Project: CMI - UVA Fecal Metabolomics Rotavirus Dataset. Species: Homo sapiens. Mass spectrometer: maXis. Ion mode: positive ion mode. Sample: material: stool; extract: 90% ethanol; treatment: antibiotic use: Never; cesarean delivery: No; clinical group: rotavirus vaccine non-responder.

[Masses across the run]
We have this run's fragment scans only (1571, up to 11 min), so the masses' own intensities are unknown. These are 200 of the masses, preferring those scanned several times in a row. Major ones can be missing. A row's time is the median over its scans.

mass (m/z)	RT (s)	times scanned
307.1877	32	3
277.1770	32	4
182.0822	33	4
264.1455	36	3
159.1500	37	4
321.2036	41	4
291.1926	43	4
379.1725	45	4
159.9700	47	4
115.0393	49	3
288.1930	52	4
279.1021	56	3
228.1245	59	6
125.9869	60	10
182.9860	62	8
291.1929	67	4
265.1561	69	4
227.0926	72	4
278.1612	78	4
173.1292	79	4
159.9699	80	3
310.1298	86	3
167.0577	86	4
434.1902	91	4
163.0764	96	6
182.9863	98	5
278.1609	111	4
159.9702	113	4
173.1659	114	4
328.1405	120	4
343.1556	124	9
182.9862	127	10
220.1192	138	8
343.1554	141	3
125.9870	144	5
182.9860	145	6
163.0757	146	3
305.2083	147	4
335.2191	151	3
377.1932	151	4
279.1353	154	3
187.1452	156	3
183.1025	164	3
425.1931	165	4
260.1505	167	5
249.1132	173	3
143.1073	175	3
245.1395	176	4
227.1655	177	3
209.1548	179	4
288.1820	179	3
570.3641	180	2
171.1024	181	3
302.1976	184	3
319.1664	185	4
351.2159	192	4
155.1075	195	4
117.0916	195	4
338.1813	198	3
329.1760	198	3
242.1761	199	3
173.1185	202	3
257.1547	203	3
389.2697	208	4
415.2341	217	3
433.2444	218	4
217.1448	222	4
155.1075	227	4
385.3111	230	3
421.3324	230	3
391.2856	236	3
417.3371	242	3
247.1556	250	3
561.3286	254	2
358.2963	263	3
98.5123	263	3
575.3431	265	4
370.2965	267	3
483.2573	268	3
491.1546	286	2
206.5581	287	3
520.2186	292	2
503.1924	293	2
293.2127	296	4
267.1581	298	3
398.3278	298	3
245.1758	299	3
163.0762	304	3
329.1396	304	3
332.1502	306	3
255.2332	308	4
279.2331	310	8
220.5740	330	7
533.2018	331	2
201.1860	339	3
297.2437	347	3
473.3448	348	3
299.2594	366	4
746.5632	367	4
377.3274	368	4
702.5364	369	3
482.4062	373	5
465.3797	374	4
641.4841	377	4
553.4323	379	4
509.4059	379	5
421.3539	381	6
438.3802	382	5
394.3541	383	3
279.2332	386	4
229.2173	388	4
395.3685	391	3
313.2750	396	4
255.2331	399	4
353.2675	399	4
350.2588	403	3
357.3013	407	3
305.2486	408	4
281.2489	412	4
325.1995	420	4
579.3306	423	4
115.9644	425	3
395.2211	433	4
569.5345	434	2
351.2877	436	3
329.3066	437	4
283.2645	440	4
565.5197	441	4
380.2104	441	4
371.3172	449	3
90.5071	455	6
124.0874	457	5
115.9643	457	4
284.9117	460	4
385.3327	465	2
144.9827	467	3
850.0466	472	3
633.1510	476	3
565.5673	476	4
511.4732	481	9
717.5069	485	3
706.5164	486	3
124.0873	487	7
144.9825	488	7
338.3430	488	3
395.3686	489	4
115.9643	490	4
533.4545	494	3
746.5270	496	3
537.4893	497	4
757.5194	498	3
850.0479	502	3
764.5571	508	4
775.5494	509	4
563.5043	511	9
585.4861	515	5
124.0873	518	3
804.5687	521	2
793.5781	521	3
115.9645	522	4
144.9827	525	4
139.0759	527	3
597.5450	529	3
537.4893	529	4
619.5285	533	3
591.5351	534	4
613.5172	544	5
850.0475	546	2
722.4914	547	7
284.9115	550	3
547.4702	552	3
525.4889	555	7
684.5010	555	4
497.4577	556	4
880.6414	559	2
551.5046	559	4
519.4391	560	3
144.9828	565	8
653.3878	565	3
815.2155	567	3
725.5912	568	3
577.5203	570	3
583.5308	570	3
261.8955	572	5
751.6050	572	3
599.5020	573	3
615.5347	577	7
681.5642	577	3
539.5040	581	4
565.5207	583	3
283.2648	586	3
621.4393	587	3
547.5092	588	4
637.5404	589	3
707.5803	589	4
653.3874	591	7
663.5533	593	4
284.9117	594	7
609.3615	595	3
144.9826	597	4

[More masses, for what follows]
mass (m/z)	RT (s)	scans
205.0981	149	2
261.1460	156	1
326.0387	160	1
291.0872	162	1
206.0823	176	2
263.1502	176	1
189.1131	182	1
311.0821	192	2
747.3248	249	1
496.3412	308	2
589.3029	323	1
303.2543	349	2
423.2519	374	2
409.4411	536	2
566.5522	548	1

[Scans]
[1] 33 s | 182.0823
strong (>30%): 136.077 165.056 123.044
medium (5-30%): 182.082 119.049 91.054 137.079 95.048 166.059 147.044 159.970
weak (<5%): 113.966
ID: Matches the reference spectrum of Tyrosine. Formula C9H11NO3, ion [M+H]+, structure NC(Cc1ccc(O)cc1)C(=O)O.
Fragment ions:
  m/z 119.049 C8H7O+ (CH5NO2 lost)
  m/z 123.044 C7H7O2+ (C2H5NO lost)
  m/z 136.077 C8H10NO+ (CH2O2 lost)
  m/z 147.044 C9H7O2+ (H2O + NH3 lost)
  m/z 165.056 C9H9O3+ (NH3 lost)
  m/z 182.082 C9H12NO3+ precursor

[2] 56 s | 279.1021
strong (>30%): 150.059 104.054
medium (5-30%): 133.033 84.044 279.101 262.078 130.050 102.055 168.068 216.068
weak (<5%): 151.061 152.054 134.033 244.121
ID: C10H18N2O5S, [M+H]+: gamma-Glutamylmethionine or an isomer (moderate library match). CSCCC(NC(=O)CCC(N)C(=O)O)C(=O)O. Compound class: Organic acids and derivatives / Carboxylic acids and derivatives.
Fragment ions:
  m/z 84.044 C4H6NO+ (C6H13NO4S lost)
  m/z 102.055 C4H8NO2+ (C6H11NO3S lost)
  m/z 104.054 C4H10NS+ (C6H9NO5 lost)
  m/z 130.050 C5H8NO3+ (C5H11NO2S lost)
  m/z 133.033 C5H9O2S+ (C5H10N2O3 lost)
  m/z 150.059 C5H12NO2S+ (C5H7NO3 lost)
  m/z 279.101 C10H19N2O5S+ precursor

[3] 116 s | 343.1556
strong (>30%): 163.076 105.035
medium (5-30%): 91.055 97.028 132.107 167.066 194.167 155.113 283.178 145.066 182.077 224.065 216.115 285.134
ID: Likely Di(propylene glycol) dibenzoate, CC(COCC(C)OC(=O)c1ccccc1)OC(=O)c1ccccc1 or a close isomer (C20H22O5, [M+H]+). Estimated probability 0.75.
Candidates for C20H22O5 [M+H]+, with the chance of each:
  Di(propylene glycol) dibenzoate, CC(COCC(C)OC(=O)c1ccccc1)OC(=O)c1ccccc1: 0.42
  2-(2-benzoyloxypropoxy)propyl benzoate, CC(COC(=O)c1ccccc1)OCC(C)OC(=O)c1ccccc1: 0.26
  3-(3-benzoyloxypropoxy)propyl benzoate, O=C(OCCCOCCCOC(=O)c1ccccc1)c1ccccc1: 0.09
  something else: 0.23
Fragment ions:
  m/z 91.055 C7H7+
  m/z 145.066 C10H9O+ (C10H14O4 lost)
  m/z 163.076 C10H11O2+ (C10H12O3 lost)

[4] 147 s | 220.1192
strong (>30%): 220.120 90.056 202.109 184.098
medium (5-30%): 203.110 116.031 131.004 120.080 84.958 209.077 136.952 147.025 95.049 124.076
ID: Tentatively pantothenic acid, CC(C)(CO)C(O)C(=O)NCCC(=O)O (C9H17NO5, [M+H]+). Estimated probability 0.58.
Candidates for C9H17NO5 [M+H]+, with the chance of each:
  pantothenic acid, CC(C)(CO)C(O)C(=O)NCCC(=O)O: 0.58
  3-[(2,4-dihydroxy-4-methylpentanoyl)amino]propanoic acid, CC(C)(O)CC(O)C(=O)NCCC(=O)O: 0.04
  something else: 0.38
Fragment ions:
  m/z 90.056 C3H8NO2+ (C6H10O3 lost)
  m/z 95.049 C6H7O+
  m/z 124.076 C7H10NO+
  m/z 184.098 C9H14NO3+ (2 H2O lost)
  m/z 202.109 C9H16NO4+ (H2O lost)
  m/z 220.120 C9H18NO5+ precursor

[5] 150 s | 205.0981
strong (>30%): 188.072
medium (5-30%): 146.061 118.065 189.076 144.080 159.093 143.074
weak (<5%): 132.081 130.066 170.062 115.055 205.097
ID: C11H12N2O2, seen as [M+H]+. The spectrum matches Tryptophan, c1(CC(N)C(=O)O)c[nH]c2ccccc12 (MSI level 2). The spectrum does not separate it from O=C(O)CNCc1c[nH]c2ccccc12.
Fragment ions:
  m/z 115.055 C9H7+ (C2H6N2O2 lost)
  m/z 118.065 C8H8N+ (C3H5NO2 lost)
  m/z 130.066 C9H8N+ (C2H5NO2 lost)
  m/z 132.081 C9H10N+ (C2H3NO2 lost)
  m/z 146.061 C9H8NO+ (C2H5NO lost)
  m/z 159.093 C10H11N2+ (CH2O2 lost)
  m/z 170.062 C11H8NO+ (H2O + NH3 lost)
  m/z 188.072 C11H10NO2+ (NH3 lost)
  m/z 205.097 C11H13N2O2+ precursor

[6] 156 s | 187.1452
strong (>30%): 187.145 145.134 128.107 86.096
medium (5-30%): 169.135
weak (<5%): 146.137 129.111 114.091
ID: N-(5-acetamidopentyl)acetamide, C9H18N2O2, [M+H]+, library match (level 2). SMILES CC(=O)NCCCCCNC(C)=O. Compound class: Carboxylic acids and derivatives.
Fragment ions:
  m/z 86.096 C5H12N+ (C4H7NO2 lost)
  m/z 114.091 C6H12NO+ (C3H7NO lost)
  m/z 128.107 C7H14NO+ (C2H5NO lost)
  m/z 145.134 C7H17N2O+ (C2H2O lost)
  m/z 169.135 C9H17N2O+ (H2O lost)
  m/z 187.145 C9H19N2O2+ precursor

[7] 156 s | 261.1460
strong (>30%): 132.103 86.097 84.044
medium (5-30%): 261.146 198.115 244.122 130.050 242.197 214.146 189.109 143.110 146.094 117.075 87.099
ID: [M+H]+ of C11H20N2O5; a weak lead is gamma-Glutamylleucine, CC(C)CC(NC(=O)CCC(N)C(=O)O)C(=O)O or something close to it. Estimated probability 0.54. Likely class: Carboxylic acids and derivatives. This scan alone may not settle the call.
Candidates for C11H20N2O5 [M+H]+, with the chance of each:
  gamma-Glutamylleucine, CC(C)CC(NC(=O)CCC(N)C(=O)O)C(=O)O: 0.38
  gamma-Glu-Ile, CCC(C)C(NC(=O)CCC(N)C(=O)O)C(=O)O: 0.19
  Glu-Leu, CC(C)CC(NC(=O)C(N)CCC(=O)O)C(=O)O: 0.05
  2-[[(4S)-4-amino-4-carboxybutanoyl]amino]hexanoic acid, CCCCC(NC(=O)CCC(N)C(=O)O)C(=O)O: 0.04
  something else: 0.34
Fragment ions:
  m/z 84.044 C4H6NO+ (C7H15NO4 lost)
  m/z 86.097 C5H12N+ (C6H9NO5 lost)
  m/z 130.050 C5H8NO3+ (C6H13NO2 lost)
  m/z 132.103 C6H14NO2+ (C5H7NO3 lost)
  m/z 261.146 C11H21N2O5+ precursor

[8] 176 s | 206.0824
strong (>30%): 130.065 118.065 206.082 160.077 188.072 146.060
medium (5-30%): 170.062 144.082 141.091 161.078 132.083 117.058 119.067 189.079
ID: [M+H]+ of C11H11NO3, probably Indolelactic acid, O=C(O)C(O)Cc1c[nH]c2ccccc12. Estimated probability 0.88. Likely class: Indoles and derivatives.
Candidates for C11H11NO3 [M+H]+, with the chance of each:
  Indolelactic acid, O=C(O)C(O)Cc1c[nH]c2ccccc12: 0.88
  something else: 0.12
Fragment ions:
  m/z 117.058 C8H7N+•
  m/z 118.065 C8H8N+ (C3H4O3 lost)
  m/z 130.065 C9H8N+ indolylmethyl (quinolinium)
  m/z 144.082 C10H10N+ (CH2O3 lost)
  m/z 146.060 C9H8NO+ (C2H4O2 lost)
  m/z 160.077 C10H10NO+ (CH2O2 lost)
  m/z 170.062 C11H8NO+ (2 H2O lost)
  m/z 188.072 C11H10NO2+ (H2O lost)
  m/z 189.079 C11H11NO2+•
  m/z 206.082 C11H12NO3+ precursor

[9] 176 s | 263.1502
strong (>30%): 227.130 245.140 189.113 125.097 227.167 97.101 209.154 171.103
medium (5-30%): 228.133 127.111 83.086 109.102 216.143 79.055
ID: Probably MG 9:1;O2, C12H22O6, as [M+H]+. Estimated probability 0.76.
Fragment ions:
  m/z 79.055 C6H7+
  m/z 83.086 C6H11+ (C6H12O6 lost)
  m/z 97.101 C7H13+ (C5H10O6 lost)
  m/z 109.102 C8H13+ (C4H10O6 lost)
  m/z 125.097 C8H13O+ (C4H10O5 lost)
  m/z 171.103 C9H15O3+ (C3H8O3 lost)
  m/z 189.113 C9H17O4+ (C3H6O2 lost)
  m/z 227.130 C12H19O4+ (2 H2O lost)
  m/z 245.140 C12H21O5+ (H2O lost)

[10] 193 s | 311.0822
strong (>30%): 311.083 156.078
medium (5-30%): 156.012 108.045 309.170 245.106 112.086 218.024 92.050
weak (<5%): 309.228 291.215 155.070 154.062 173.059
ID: Level 3: C12H14N4O4S | [M+H]+ | Sulfadimethoxine or isomer | COc1cc(NS(=O)(=O)c2ccc(N)cc2)nc(OC)n1 The isomer Sulfadoxine (COc1ncnc(NS(=O)(=O)c2ccc(N)cc2)c1OC) fits about as well.
Fragment ions:
  m/z 92.050 C6H6N+
  m/z 108.045 C6H6NO+
  m/z 154.062 C6H8N3O2+ (C6H7NO2S lost)
  m/z 156.012 C6H6NO2S+ (C6H9N3O2 lost)
  m/z 156.078 C6H10N3O2+ (C6H5NO2S lost)
  m/z 218.024 C6H8N3O4S+ (C6H7N lost)
  m/z 245.106 C12H13N4O2+ (H2O2S lost)
  m/z 311.083 C12H15N4O4S+ precursor

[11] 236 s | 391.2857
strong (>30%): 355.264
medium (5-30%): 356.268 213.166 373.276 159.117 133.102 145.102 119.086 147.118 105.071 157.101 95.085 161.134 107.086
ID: Neutral formula C24H40O5 ([M+H-H2O]+); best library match cholic acid, SMILES C1(C(C)CCC(=O)O)CCC2C3C(O)CC4CC(O)CCC4(C)C3CC(O)C12C. Could also be CC(CCC(=O)O)C1CCC2(O)C3C(O)CC4CC(O)CCC4(C)C3CCC12C. (Lipids and lipid-like molecules > Steroids and steroid derivatives).
Fragment ions:
  m/z 105.071 C8H9+
  m/z 107.086 C8H11+
  m/z 119.086 C9H11+
  m/z 133.102 C10H13+
  m/z 145.102 C11H13+
  m/z 147.118 C11H15+
  m/z 159.117 C12H15+
  m/z 161.134 C12H17+
  m/z 213.166 C16H21+ (C8H18O4 lost)
  m/z 355.264 C24H35O2+ (2 H2O lost)
  m/z 373.276 C24H37O3+ (H2O lost)

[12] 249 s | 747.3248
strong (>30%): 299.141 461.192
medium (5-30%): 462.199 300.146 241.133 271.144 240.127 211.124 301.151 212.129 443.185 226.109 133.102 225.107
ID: [M+H]+ of C39H46N4O11; a weak lead is C=CC1=C(C)C(=Cc2[nH]c(Cc3[nH]c(C=C4NC(=O)C(C)=C4C=C)c(C)c3CCC(=O)OCC3OC(O)C(O)C(O)C3O)c(CCC(=O)O)c2C)NC1=O or something close to it. Estimated probability 0.52.
Candidates for C39H46N4O11 [M+H]+, with the chance of each:
  C=CC1=C(C)C(=Cc2[nH]c(Cc3[nH]c(C=C4NC(=O)C(C)=C4C=C)c(C)c3CCC(=O)OCC3OC(O)C(O)C(O)C3O)c(CCC(=O)O)c2C)NC1=O: 0.08
  C=CC1=C(C)C(=Cc2[nH]c(Cc3[nH]c(C=C4NC(=O)C(C)=C4C=C)c(C)c3CCC(=O)O)c(CCC(=O)OC3OC(CO)C(O)C(O)C3O)c2C)NC1=O: 0.08
  C=CC1=C(C)C(=Cc2[nH]c(Cc3[nH]c(C=C4NC(=O)C(C)=C4C=C)c(C)c3CCC(=O)O)c(CCC(=O)OC3C(O)OC(CO)C(O)C3O)c2C)NC1=O (in silico): 0.03
  something else: 0.81
Fragment ions:
  m/z 133.102 C10H13+
  m/z 211.124 C14H15N2+
  m/z 212.129 C11H18NO3+
  m/z 226.109 C11H16NO4+
  m/z 241.133 C12H19NO4+•
  m/z 271.144 C16H19N2O2+
  m/z 299.141 C17H19N2O3+
  m/z 462.199 C20H32NO11+

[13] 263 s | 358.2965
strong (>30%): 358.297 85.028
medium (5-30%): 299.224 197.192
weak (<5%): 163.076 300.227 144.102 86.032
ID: CAR 13:0, C20H39NO4, [M+H]+; acylcarnitine by its class-specific fragments.
Fragment ions:
  m/z 85.028 C4H5O2+
  m/z 163.076 C10H11O2+
  m/z 197.192 C13H25O+ (C7H15NO3 lost)
  m/z 299.224 C17H31O4+ (C3H9N lost)
  m/z 358.297 C20H40NO4+ precursor

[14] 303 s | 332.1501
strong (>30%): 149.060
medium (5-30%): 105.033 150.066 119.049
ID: Best structure, with high confidence: Diethylene glycol dibenzoate, O=C(OCCOCCOC(=O)c1ccccc1)c1ccccc1 (C18H18O5, [M+NH4]+). Estimated probability 0.94. Likely class: Benzene and substituted derivatives.
Candidates for C18H18O5 [M+NH4]+, with the chance of each:
  Diethylene glycol dibenzoate, O=C(OCCOCCOC(=O)c1ccccc1)c1ccccc1: 0.94
  something else: 0.06
Fragment ions:
  m/z 105.033 C7H5O+ benzoyl
  m/z 119.049 C8H7O+
  m/z 149.060 C9H9O2+ (C9H13NO3 lost)

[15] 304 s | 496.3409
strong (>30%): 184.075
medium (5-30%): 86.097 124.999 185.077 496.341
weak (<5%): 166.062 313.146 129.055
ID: Lipid: LPC 16:0 (C24H50NO7P, [M+H]+).
Fragment ions:
  m/z 86.097 C5H12N+
  m/z 184.075 C5H15NO4P+
  m/z 496.341 C24H51NO7P+ precursor

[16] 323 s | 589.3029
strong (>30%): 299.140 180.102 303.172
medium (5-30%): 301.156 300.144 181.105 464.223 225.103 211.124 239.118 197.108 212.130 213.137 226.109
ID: [M+H]+ of C33H40N4O6; a weak lead is C=CC1=C(C)C(Cc2[nH]c(Cc3[nH]c(C=C4NC(=O)C(C)=C4CC)c(C)c3CCC(=O)O)c(CCC(=O)O)c2C)NC1=O or something close to it. Estimated probability 0.51. Likely class: Tetrapyrroles and derivatives.
Fragment ions:
  m/z 180.102 C10H14NO2+
  m/z 197.108 C13H13N2+
  m/z 211.124 C14H15N2+
  m/z 212.130 C11H18NO3+
  m/z 225.103 C14H13N2O+
  m/z 226.109 C11H16NO4+
  m/z 299.140 C17H19N2O3+
  m/z 301.156 C17H21N2O3+
  m/z 303.172 C17H23N2O3+
  m/z 464.223 C31H30NO3+

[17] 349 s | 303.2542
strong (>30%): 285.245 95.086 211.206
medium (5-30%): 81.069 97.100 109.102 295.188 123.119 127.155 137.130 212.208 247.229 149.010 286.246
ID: Probably MG 14:0, C17H34O4, as [M+H]+. Estimated probability 0.75.
Fragment ions:
  m/z 95.086 C7H11+
  m/z 109.102 C8H13+
  m/z 211.206 C14H27O+ (C3H8O3 lost)
  m/z 247.229 C14H31O3+ (C3H4O lost)
  m/z 285.245 C17H33O3+ (H2O lost)

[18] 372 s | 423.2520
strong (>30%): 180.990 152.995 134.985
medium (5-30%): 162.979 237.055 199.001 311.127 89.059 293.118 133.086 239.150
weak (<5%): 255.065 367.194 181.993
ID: Tentatively dibutyl 2-dibutoxyphosphorylbutanedioate, CCCCOC(=O)CC(C(=O)OCCCC)P(=O)(OCCCC)OCCCC (C20H39O7P, [M+H]+). Estimated probability 0.62.
Candidates for C20H39O7P [M+H]+, with the chance of each:
  dibutyl 2-dibutoxyphosphorylbutanedioate, CCCCOC(=O)CC(C(=O)OCCCC)P(=O)(OCCCC)OCCCC: 0.62
  something else: 0.38
Fragment ions:
  m/z 89.059 C4H9O2+
  m/z 133.086 C6H13O3+
  m/z 134.985 C3H4O4P+
  m/z 152.995 C3H6O5P+
  m/z 162.979 C4H4O5P+
  m/z 180.990 C4H6O6P+
  m/z 199.001 C4H8O7P+
  m/z 237.055 C8H14O6P+ (C12H26O lost)
  m/z 255.065 C8H16O7P+ (C12H24 lost)
  m/z 293.118 C12H22O6P+ (C8H18O lost)
  m/z 311.127 C12H24O7P+ (C8H16 lost)

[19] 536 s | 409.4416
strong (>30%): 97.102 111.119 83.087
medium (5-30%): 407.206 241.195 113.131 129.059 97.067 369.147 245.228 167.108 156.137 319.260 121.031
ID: Tentatively the lipid FOH 28:1 (C28H56O, [M+H]+). Much of the strong signal is not assigned to this ion.

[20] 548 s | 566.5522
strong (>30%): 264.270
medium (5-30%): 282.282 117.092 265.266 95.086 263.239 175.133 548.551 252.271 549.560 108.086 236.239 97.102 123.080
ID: The fragments point to ceramide: Cer 18:1;O2/18:0, C36H71NO3, [M+H]+.
Fragment ions:
  m/z 95.086 C7H11+
  m/z 97.102 C7H13+
  m/z 117.092 C6H13O2+
  m/z 123.080 C8H11O+
  m/z 236.239 C16H30N+
  m/z 252.271 C17H34N+
  m/z 263.239 C18H31O+
  m/z 264.270 C18H34N+
  m/z 282.282 C18H36NO+

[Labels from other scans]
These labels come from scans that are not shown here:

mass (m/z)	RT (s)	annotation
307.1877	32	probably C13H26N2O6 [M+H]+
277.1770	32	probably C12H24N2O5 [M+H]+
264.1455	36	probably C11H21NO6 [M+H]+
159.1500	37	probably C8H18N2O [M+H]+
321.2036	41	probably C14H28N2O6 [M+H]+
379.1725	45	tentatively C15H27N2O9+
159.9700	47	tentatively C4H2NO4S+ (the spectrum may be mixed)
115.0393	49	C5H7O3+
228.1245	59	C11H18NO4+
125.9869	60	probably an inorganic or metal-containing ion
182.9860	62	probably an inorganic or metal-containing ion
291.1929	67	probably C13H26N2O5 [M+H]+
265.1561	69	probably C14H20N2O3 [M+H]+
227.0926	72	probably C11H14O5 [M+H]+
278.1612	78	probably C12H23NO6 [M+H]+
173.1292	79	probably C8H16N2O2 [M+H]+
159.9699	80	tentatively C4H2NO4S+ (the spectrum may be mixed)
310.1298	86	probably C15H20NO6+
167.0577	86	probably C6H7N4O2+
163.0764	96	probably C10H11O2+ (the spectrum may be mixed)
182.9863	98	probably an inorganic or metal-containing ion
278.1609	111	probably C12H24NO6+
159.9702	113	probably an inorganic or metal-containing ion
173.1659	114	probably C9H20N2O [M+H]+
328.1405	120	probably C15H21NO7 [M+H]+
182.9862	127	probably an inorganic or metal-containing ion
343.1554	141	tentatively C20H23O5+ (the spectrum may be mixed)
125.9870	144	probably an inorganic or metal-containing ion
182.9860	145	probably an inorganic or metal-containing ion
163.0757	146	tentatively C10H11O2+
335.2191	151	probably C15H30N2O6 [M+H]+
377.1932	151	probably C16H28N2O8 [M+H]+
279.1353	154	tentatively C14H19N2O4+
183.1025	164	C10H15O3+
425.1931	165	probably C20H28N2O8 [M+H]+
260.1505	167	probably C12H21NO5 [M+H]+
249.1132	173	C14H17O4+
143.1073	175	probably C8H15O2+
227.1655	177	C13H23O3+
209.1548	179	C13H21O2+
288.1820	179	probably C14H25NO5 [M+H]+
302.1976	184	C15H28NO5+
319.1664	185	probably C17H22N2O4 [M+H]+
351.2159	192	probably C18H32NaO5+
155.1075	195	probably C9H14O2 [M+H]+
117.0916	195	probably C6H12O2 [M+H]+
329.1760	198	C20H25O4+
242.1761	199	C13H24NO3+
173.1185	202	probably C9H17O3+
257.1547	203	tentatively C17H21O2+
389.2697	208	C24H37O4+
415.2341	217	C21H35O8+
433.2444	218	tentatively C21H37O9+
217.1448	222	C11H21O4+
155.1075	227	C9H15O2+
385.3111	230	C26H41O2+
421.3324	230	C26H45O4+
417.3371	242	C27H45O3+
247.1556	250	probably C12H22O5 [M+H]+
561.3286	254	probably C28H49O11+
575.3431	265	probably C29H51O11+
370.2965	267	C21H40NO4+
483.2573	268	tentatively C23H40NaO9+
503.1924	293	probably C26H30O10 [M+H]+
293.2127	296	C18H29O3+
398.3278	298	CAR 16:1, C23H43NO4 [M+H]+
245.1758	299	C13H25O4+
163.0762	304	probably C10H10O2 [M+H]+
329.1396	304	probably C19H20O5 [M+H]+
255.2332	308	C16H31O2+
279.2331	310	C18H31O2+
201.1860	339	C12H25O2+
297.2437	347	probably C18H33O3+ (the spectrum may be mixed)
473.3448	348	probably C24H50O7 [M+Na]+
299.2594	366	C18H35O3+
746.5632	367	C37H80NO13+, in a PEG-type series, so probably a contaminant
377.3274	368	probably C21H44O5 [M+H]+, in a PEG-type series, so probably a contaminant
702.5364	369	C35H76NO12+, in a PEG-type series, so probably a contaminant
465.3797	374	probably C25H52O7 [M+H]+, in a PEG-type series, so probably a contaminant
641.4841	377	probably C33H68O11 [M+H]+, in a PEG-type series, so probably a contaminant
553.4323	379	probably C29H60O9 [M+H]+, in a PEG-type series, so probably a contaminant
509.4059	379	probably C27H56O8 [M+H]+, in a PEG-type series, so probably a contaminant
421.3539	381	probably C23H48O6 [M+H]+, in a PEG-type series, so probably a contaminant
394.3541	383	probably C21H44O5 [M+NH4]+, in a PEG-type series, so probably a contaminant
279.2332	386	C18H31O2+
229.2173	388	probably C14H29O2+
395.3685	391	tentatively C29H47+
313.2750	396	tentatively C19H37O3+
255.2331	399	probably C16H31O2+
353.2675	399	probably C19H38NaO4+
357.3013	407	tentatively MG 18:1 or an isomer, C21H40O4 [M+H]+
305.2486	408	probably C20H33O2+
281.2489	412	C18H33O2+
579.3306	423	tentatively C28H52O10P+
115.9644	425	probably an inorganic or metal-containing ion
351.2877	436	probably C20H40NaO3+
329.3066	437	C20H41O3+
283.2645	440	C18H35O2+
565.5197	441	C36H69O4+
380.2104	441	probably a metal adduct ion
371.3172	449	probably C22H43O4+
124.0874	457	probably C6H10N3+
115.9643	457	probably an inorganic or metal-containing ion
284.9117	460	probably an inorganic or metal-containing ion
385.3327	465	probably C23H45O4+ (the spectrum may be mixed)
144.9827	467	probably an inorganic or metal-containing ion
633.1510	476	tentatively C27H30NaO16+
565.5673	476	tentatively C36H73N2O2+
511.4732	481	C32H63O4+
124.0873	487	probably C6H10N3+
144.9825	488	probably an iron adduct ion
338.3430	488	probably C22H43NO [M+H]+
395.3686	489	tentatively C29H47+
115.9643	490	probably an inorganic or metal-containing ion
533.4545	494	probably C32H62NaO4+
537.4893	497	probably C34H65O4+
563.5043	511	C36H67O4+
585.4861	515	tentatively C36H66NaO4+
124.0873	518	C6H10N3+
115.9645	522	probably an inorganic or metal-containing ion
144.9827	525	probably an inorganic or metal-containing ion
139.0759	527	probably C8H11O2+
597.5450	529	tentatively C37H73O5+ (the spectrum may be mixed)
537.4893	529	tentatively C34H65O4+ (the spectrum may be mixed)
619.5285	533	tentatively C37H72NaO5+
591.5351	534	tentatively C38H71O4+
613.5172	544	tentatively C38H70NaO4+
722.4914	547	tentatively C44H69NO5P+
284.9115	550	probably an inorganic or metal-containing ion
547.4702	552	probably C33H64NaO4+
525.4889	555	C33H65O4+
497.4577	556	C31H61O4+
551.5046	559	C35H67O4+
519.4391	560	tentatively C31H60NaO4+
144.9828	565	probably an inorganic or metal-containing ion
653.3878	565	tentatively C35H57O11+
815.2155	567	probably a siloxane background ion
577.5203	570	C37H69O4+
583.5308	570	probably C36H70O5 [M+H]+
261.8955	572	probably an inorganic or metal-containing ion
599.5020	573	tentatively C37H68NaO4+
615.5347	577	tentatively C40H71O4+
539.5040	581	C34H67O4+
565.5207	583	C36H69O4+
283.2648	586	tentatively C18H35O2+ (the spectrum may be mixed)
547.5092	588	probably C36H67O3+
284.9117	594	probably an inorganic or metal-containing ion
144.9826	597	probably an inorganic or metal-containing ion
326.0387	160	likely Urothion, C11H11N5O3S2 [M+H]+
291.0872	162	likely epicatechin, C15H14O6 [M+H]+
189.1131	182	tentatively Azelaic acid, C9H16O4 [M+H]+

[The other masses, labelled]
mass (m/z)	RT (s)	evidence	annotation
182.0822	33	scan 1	putatively Tyrosine, C9H11NO3 [M+H]+
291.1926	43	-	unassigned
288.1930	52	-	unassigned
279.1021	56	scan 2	tentatively gamma-Glutamylmethionine or an isomer, C10H18N2O5S [M+H]+
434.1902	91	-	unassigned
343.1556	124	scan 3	likely Di(propylene glycol) dibenzoate or an isomer, C20H22O5 [M+H]+, usually a lab contaminant
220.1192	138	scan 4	tentatively pantothenic acid, C9H17NO5 [M+H]+
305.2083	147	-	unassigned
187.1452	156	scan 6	putatively N-(5-acetamidopentyl)acetamide, C9H18N2O2 [M+H]+
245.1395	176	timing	probably [M+H-H2O]+ of the molecule that gives 263.1502 (likely MG 9:1;O2)
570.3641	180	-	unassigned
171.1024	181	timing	probably [M+H-H2O]+ of the molecule that gives 189.1131 (tentatively Azelaic acid)
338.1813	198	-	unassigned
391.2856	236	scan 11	putatively cholic acid or an isomer, C24H40O5 [M+H-H2O]+
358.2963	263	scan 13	CAR 13:0, C20H39NO4 [M+H]+
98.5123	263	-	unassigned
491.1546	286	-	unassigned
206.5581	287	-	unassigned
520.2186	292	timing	probably [M+NH4]+ of the molecule that gives 503.1924 (C26H30O10)
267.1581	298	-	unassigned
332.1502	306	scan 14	Diethylene glycol dibenzoate, C18H18O5 [M+NH4]+, usually a lab contaminant
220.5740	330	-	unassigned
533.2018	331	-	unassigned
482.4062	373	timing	probably [M+NH4]+ of the molecule that gives 465.3797 (C25H52O7), in a PEG-type series, so probably a contaminant
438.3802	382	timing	probably [M+NH4]+ of the molecule that gives 421.3539 (C23H48O6), in a PEG-type series, so probably a contaminant
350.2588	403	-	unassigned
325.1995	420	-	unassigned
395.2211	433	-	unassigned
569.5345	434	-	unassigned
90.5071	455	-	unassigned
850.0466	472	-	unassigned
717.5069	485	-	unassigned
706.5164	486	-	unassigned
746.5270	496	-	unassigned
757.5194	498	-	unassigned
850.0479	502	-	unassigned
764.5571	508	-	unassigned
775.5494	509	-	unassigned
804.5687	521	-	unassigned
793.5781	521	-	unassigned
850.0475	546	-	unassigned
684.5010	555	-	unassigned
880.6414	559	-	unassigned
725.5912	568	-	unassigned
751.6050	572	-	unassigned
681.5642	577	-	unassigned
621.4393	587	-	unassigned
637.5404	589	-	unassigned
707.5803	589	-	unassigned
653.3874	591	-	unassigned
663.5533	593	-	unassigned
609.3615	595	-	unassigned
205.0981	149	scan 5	putatively Tryptophan or an isomer, C11H12N2O2 [M+H]+
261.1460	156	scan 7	tentatively gamma-Glutamylleucine or an isomer, C11H20N2O5 [M+H]+
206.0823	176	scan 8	likely Indolelactic acid, C11H11NO3 [M+H]+
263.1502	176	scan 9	likely MG 9:1;O2, C12H22O6 [M+H]+
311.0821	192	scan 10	tentatively Sulfadimethoxine or an isomer, C12H14N4O4S [M+H]+, often an added standard
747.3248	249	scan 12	tentatively C=CC1=C(C)C(=Cc2[nH]c(Cc3[nH]c(C=C4NC(=O)C(C)=C4C=C)c(C)c3CCC(=O)OCC3OC(O)C(O)C(O)C3O)c(CCC(=O)O)c2C)NC1=O or an isomer, C39H46N4O11 [M+H]+
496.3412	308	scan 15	LPC 16:0, C24H50NO7P [M+H]+
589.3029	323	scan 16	tentatively C=CC1=C(C)C(Cc2[nH]c(Cc3[nH]c(C=C4NC(=O)C(C)=C4CC)c(C)c3CCC(=O)O)c(CCC(=O)O)c2C)NC1=O or an isomer, C33H40N4O6 [M+H]+
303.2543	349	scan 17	likely MG 14:0, C17H34O4 [M+H]+
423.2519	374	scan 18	tentatively dibutyl 2-dibutoxyphosphorylbutanedioate, C20H39O7P [M+H]+, usually a lab contaminant
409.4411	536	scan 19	tentatively FOH 28:1, C28H56O [M+H]+ (the spectrum may be mixed)
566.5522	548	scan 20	Cer 18:1;O2/18:0, C36H71NO3 [M+H]+

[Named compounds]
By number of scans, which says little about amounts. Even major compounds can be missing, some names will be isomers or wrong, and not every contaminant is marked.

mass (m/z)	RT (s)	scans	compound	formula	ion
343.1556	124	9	likely Di(propylene glycol) dibenzoate or an isomer, usually a lab contaminant	C20H22O5	[M+H]+
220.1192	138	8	tentatively pantothenic acid	C9H17NO5	[M+H]+
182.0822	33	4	putatively Tyrosine	C9H11NO3	[M+H]+
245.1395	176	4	likely MG 9:1;O2	C12H22O6	probably [M+H-H2O]+
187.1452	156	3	putatively N-(5-acetamidopentyl)acetamide	C9H18N2O2	[M+H]+
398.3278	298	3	CAR 16:1	C23H43NO4	[M+H]+
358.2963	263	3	CAR 13:0	C20H39NO4	[M+H]+
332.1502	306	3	Diethylene glycol dibenzoate, usually a lab contaminant	C18H18O5	[M+NH4]+
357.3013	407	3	tentatively MG 18:1 or an isomer	C21H40O4	[M+H]+
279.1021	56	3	tentatively gamma-Glutamylmethionine or an isomer	C10H18N2O5S	[M+H]+
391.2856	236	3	putatively cholic acid or an isomer	C24H40O5	[M+H-H2O]+
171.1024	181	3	tentatively Azelaic acid	C9H16O4	probably [M+H-H2O]+
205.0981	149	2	putatively Tryptophan or an isomer	C11H12N2O2	[M+H]+
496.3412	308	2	LPC 16:0	C24H50NO7P	[M+H]+
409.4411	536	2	tentatively FOH 28:1 (the spectrum may be mixed)	C28H56O	[M+H]+
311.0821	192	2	tentatively Sulfadimethoxine or an isomer, often an added standard	C12H14N4O4S	[M+H]+
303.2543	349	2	likely MG 14:0	C17H34O4	[M+H]+
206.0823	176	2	likely Indolelactic acid	C11H11NO3	[M+H]+
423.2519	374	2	tentatively dibutyl 2-dibutoxyphosphorylbutanedioate, usually a lab contaminant	C20H39O7P	[M+H]+
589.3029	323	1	tentatively C=CC1=C(C)C(Cc2[nH]c(Cc3[nH]c(C=C4NC(=O)C(C)=C4CC)c(C)c3CCC(=O)O)c(CCC(=O)O)c2C)NC1=O or an isomer	C33H40N4O6	[M+H]+
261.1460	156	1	tentatively gamma-Glutamylleucine or an isomer	C11H20N2O5	[M+H]+
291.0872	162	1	likely epicatechin	C15H14O6	[M+H]+
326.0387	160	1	likely Urothion	C11H11N5O3S2	[M+H]+
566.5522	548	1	Cer 18:1;O2/18:0	C36H71NO3	[M+H]+
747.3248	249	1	tentatively C=CC1=C(C)C(=Cc2[nH]c(Cc3[nH]c(C=C4NC(=O)C(C)=C4C=C)c(C)c3CCC(=O)OCC3OC(O)C(O)C(O)C3O)c(CCC(=O)O)c2C)NC1=O or an isomer	C39H46N4O11	[M+H]+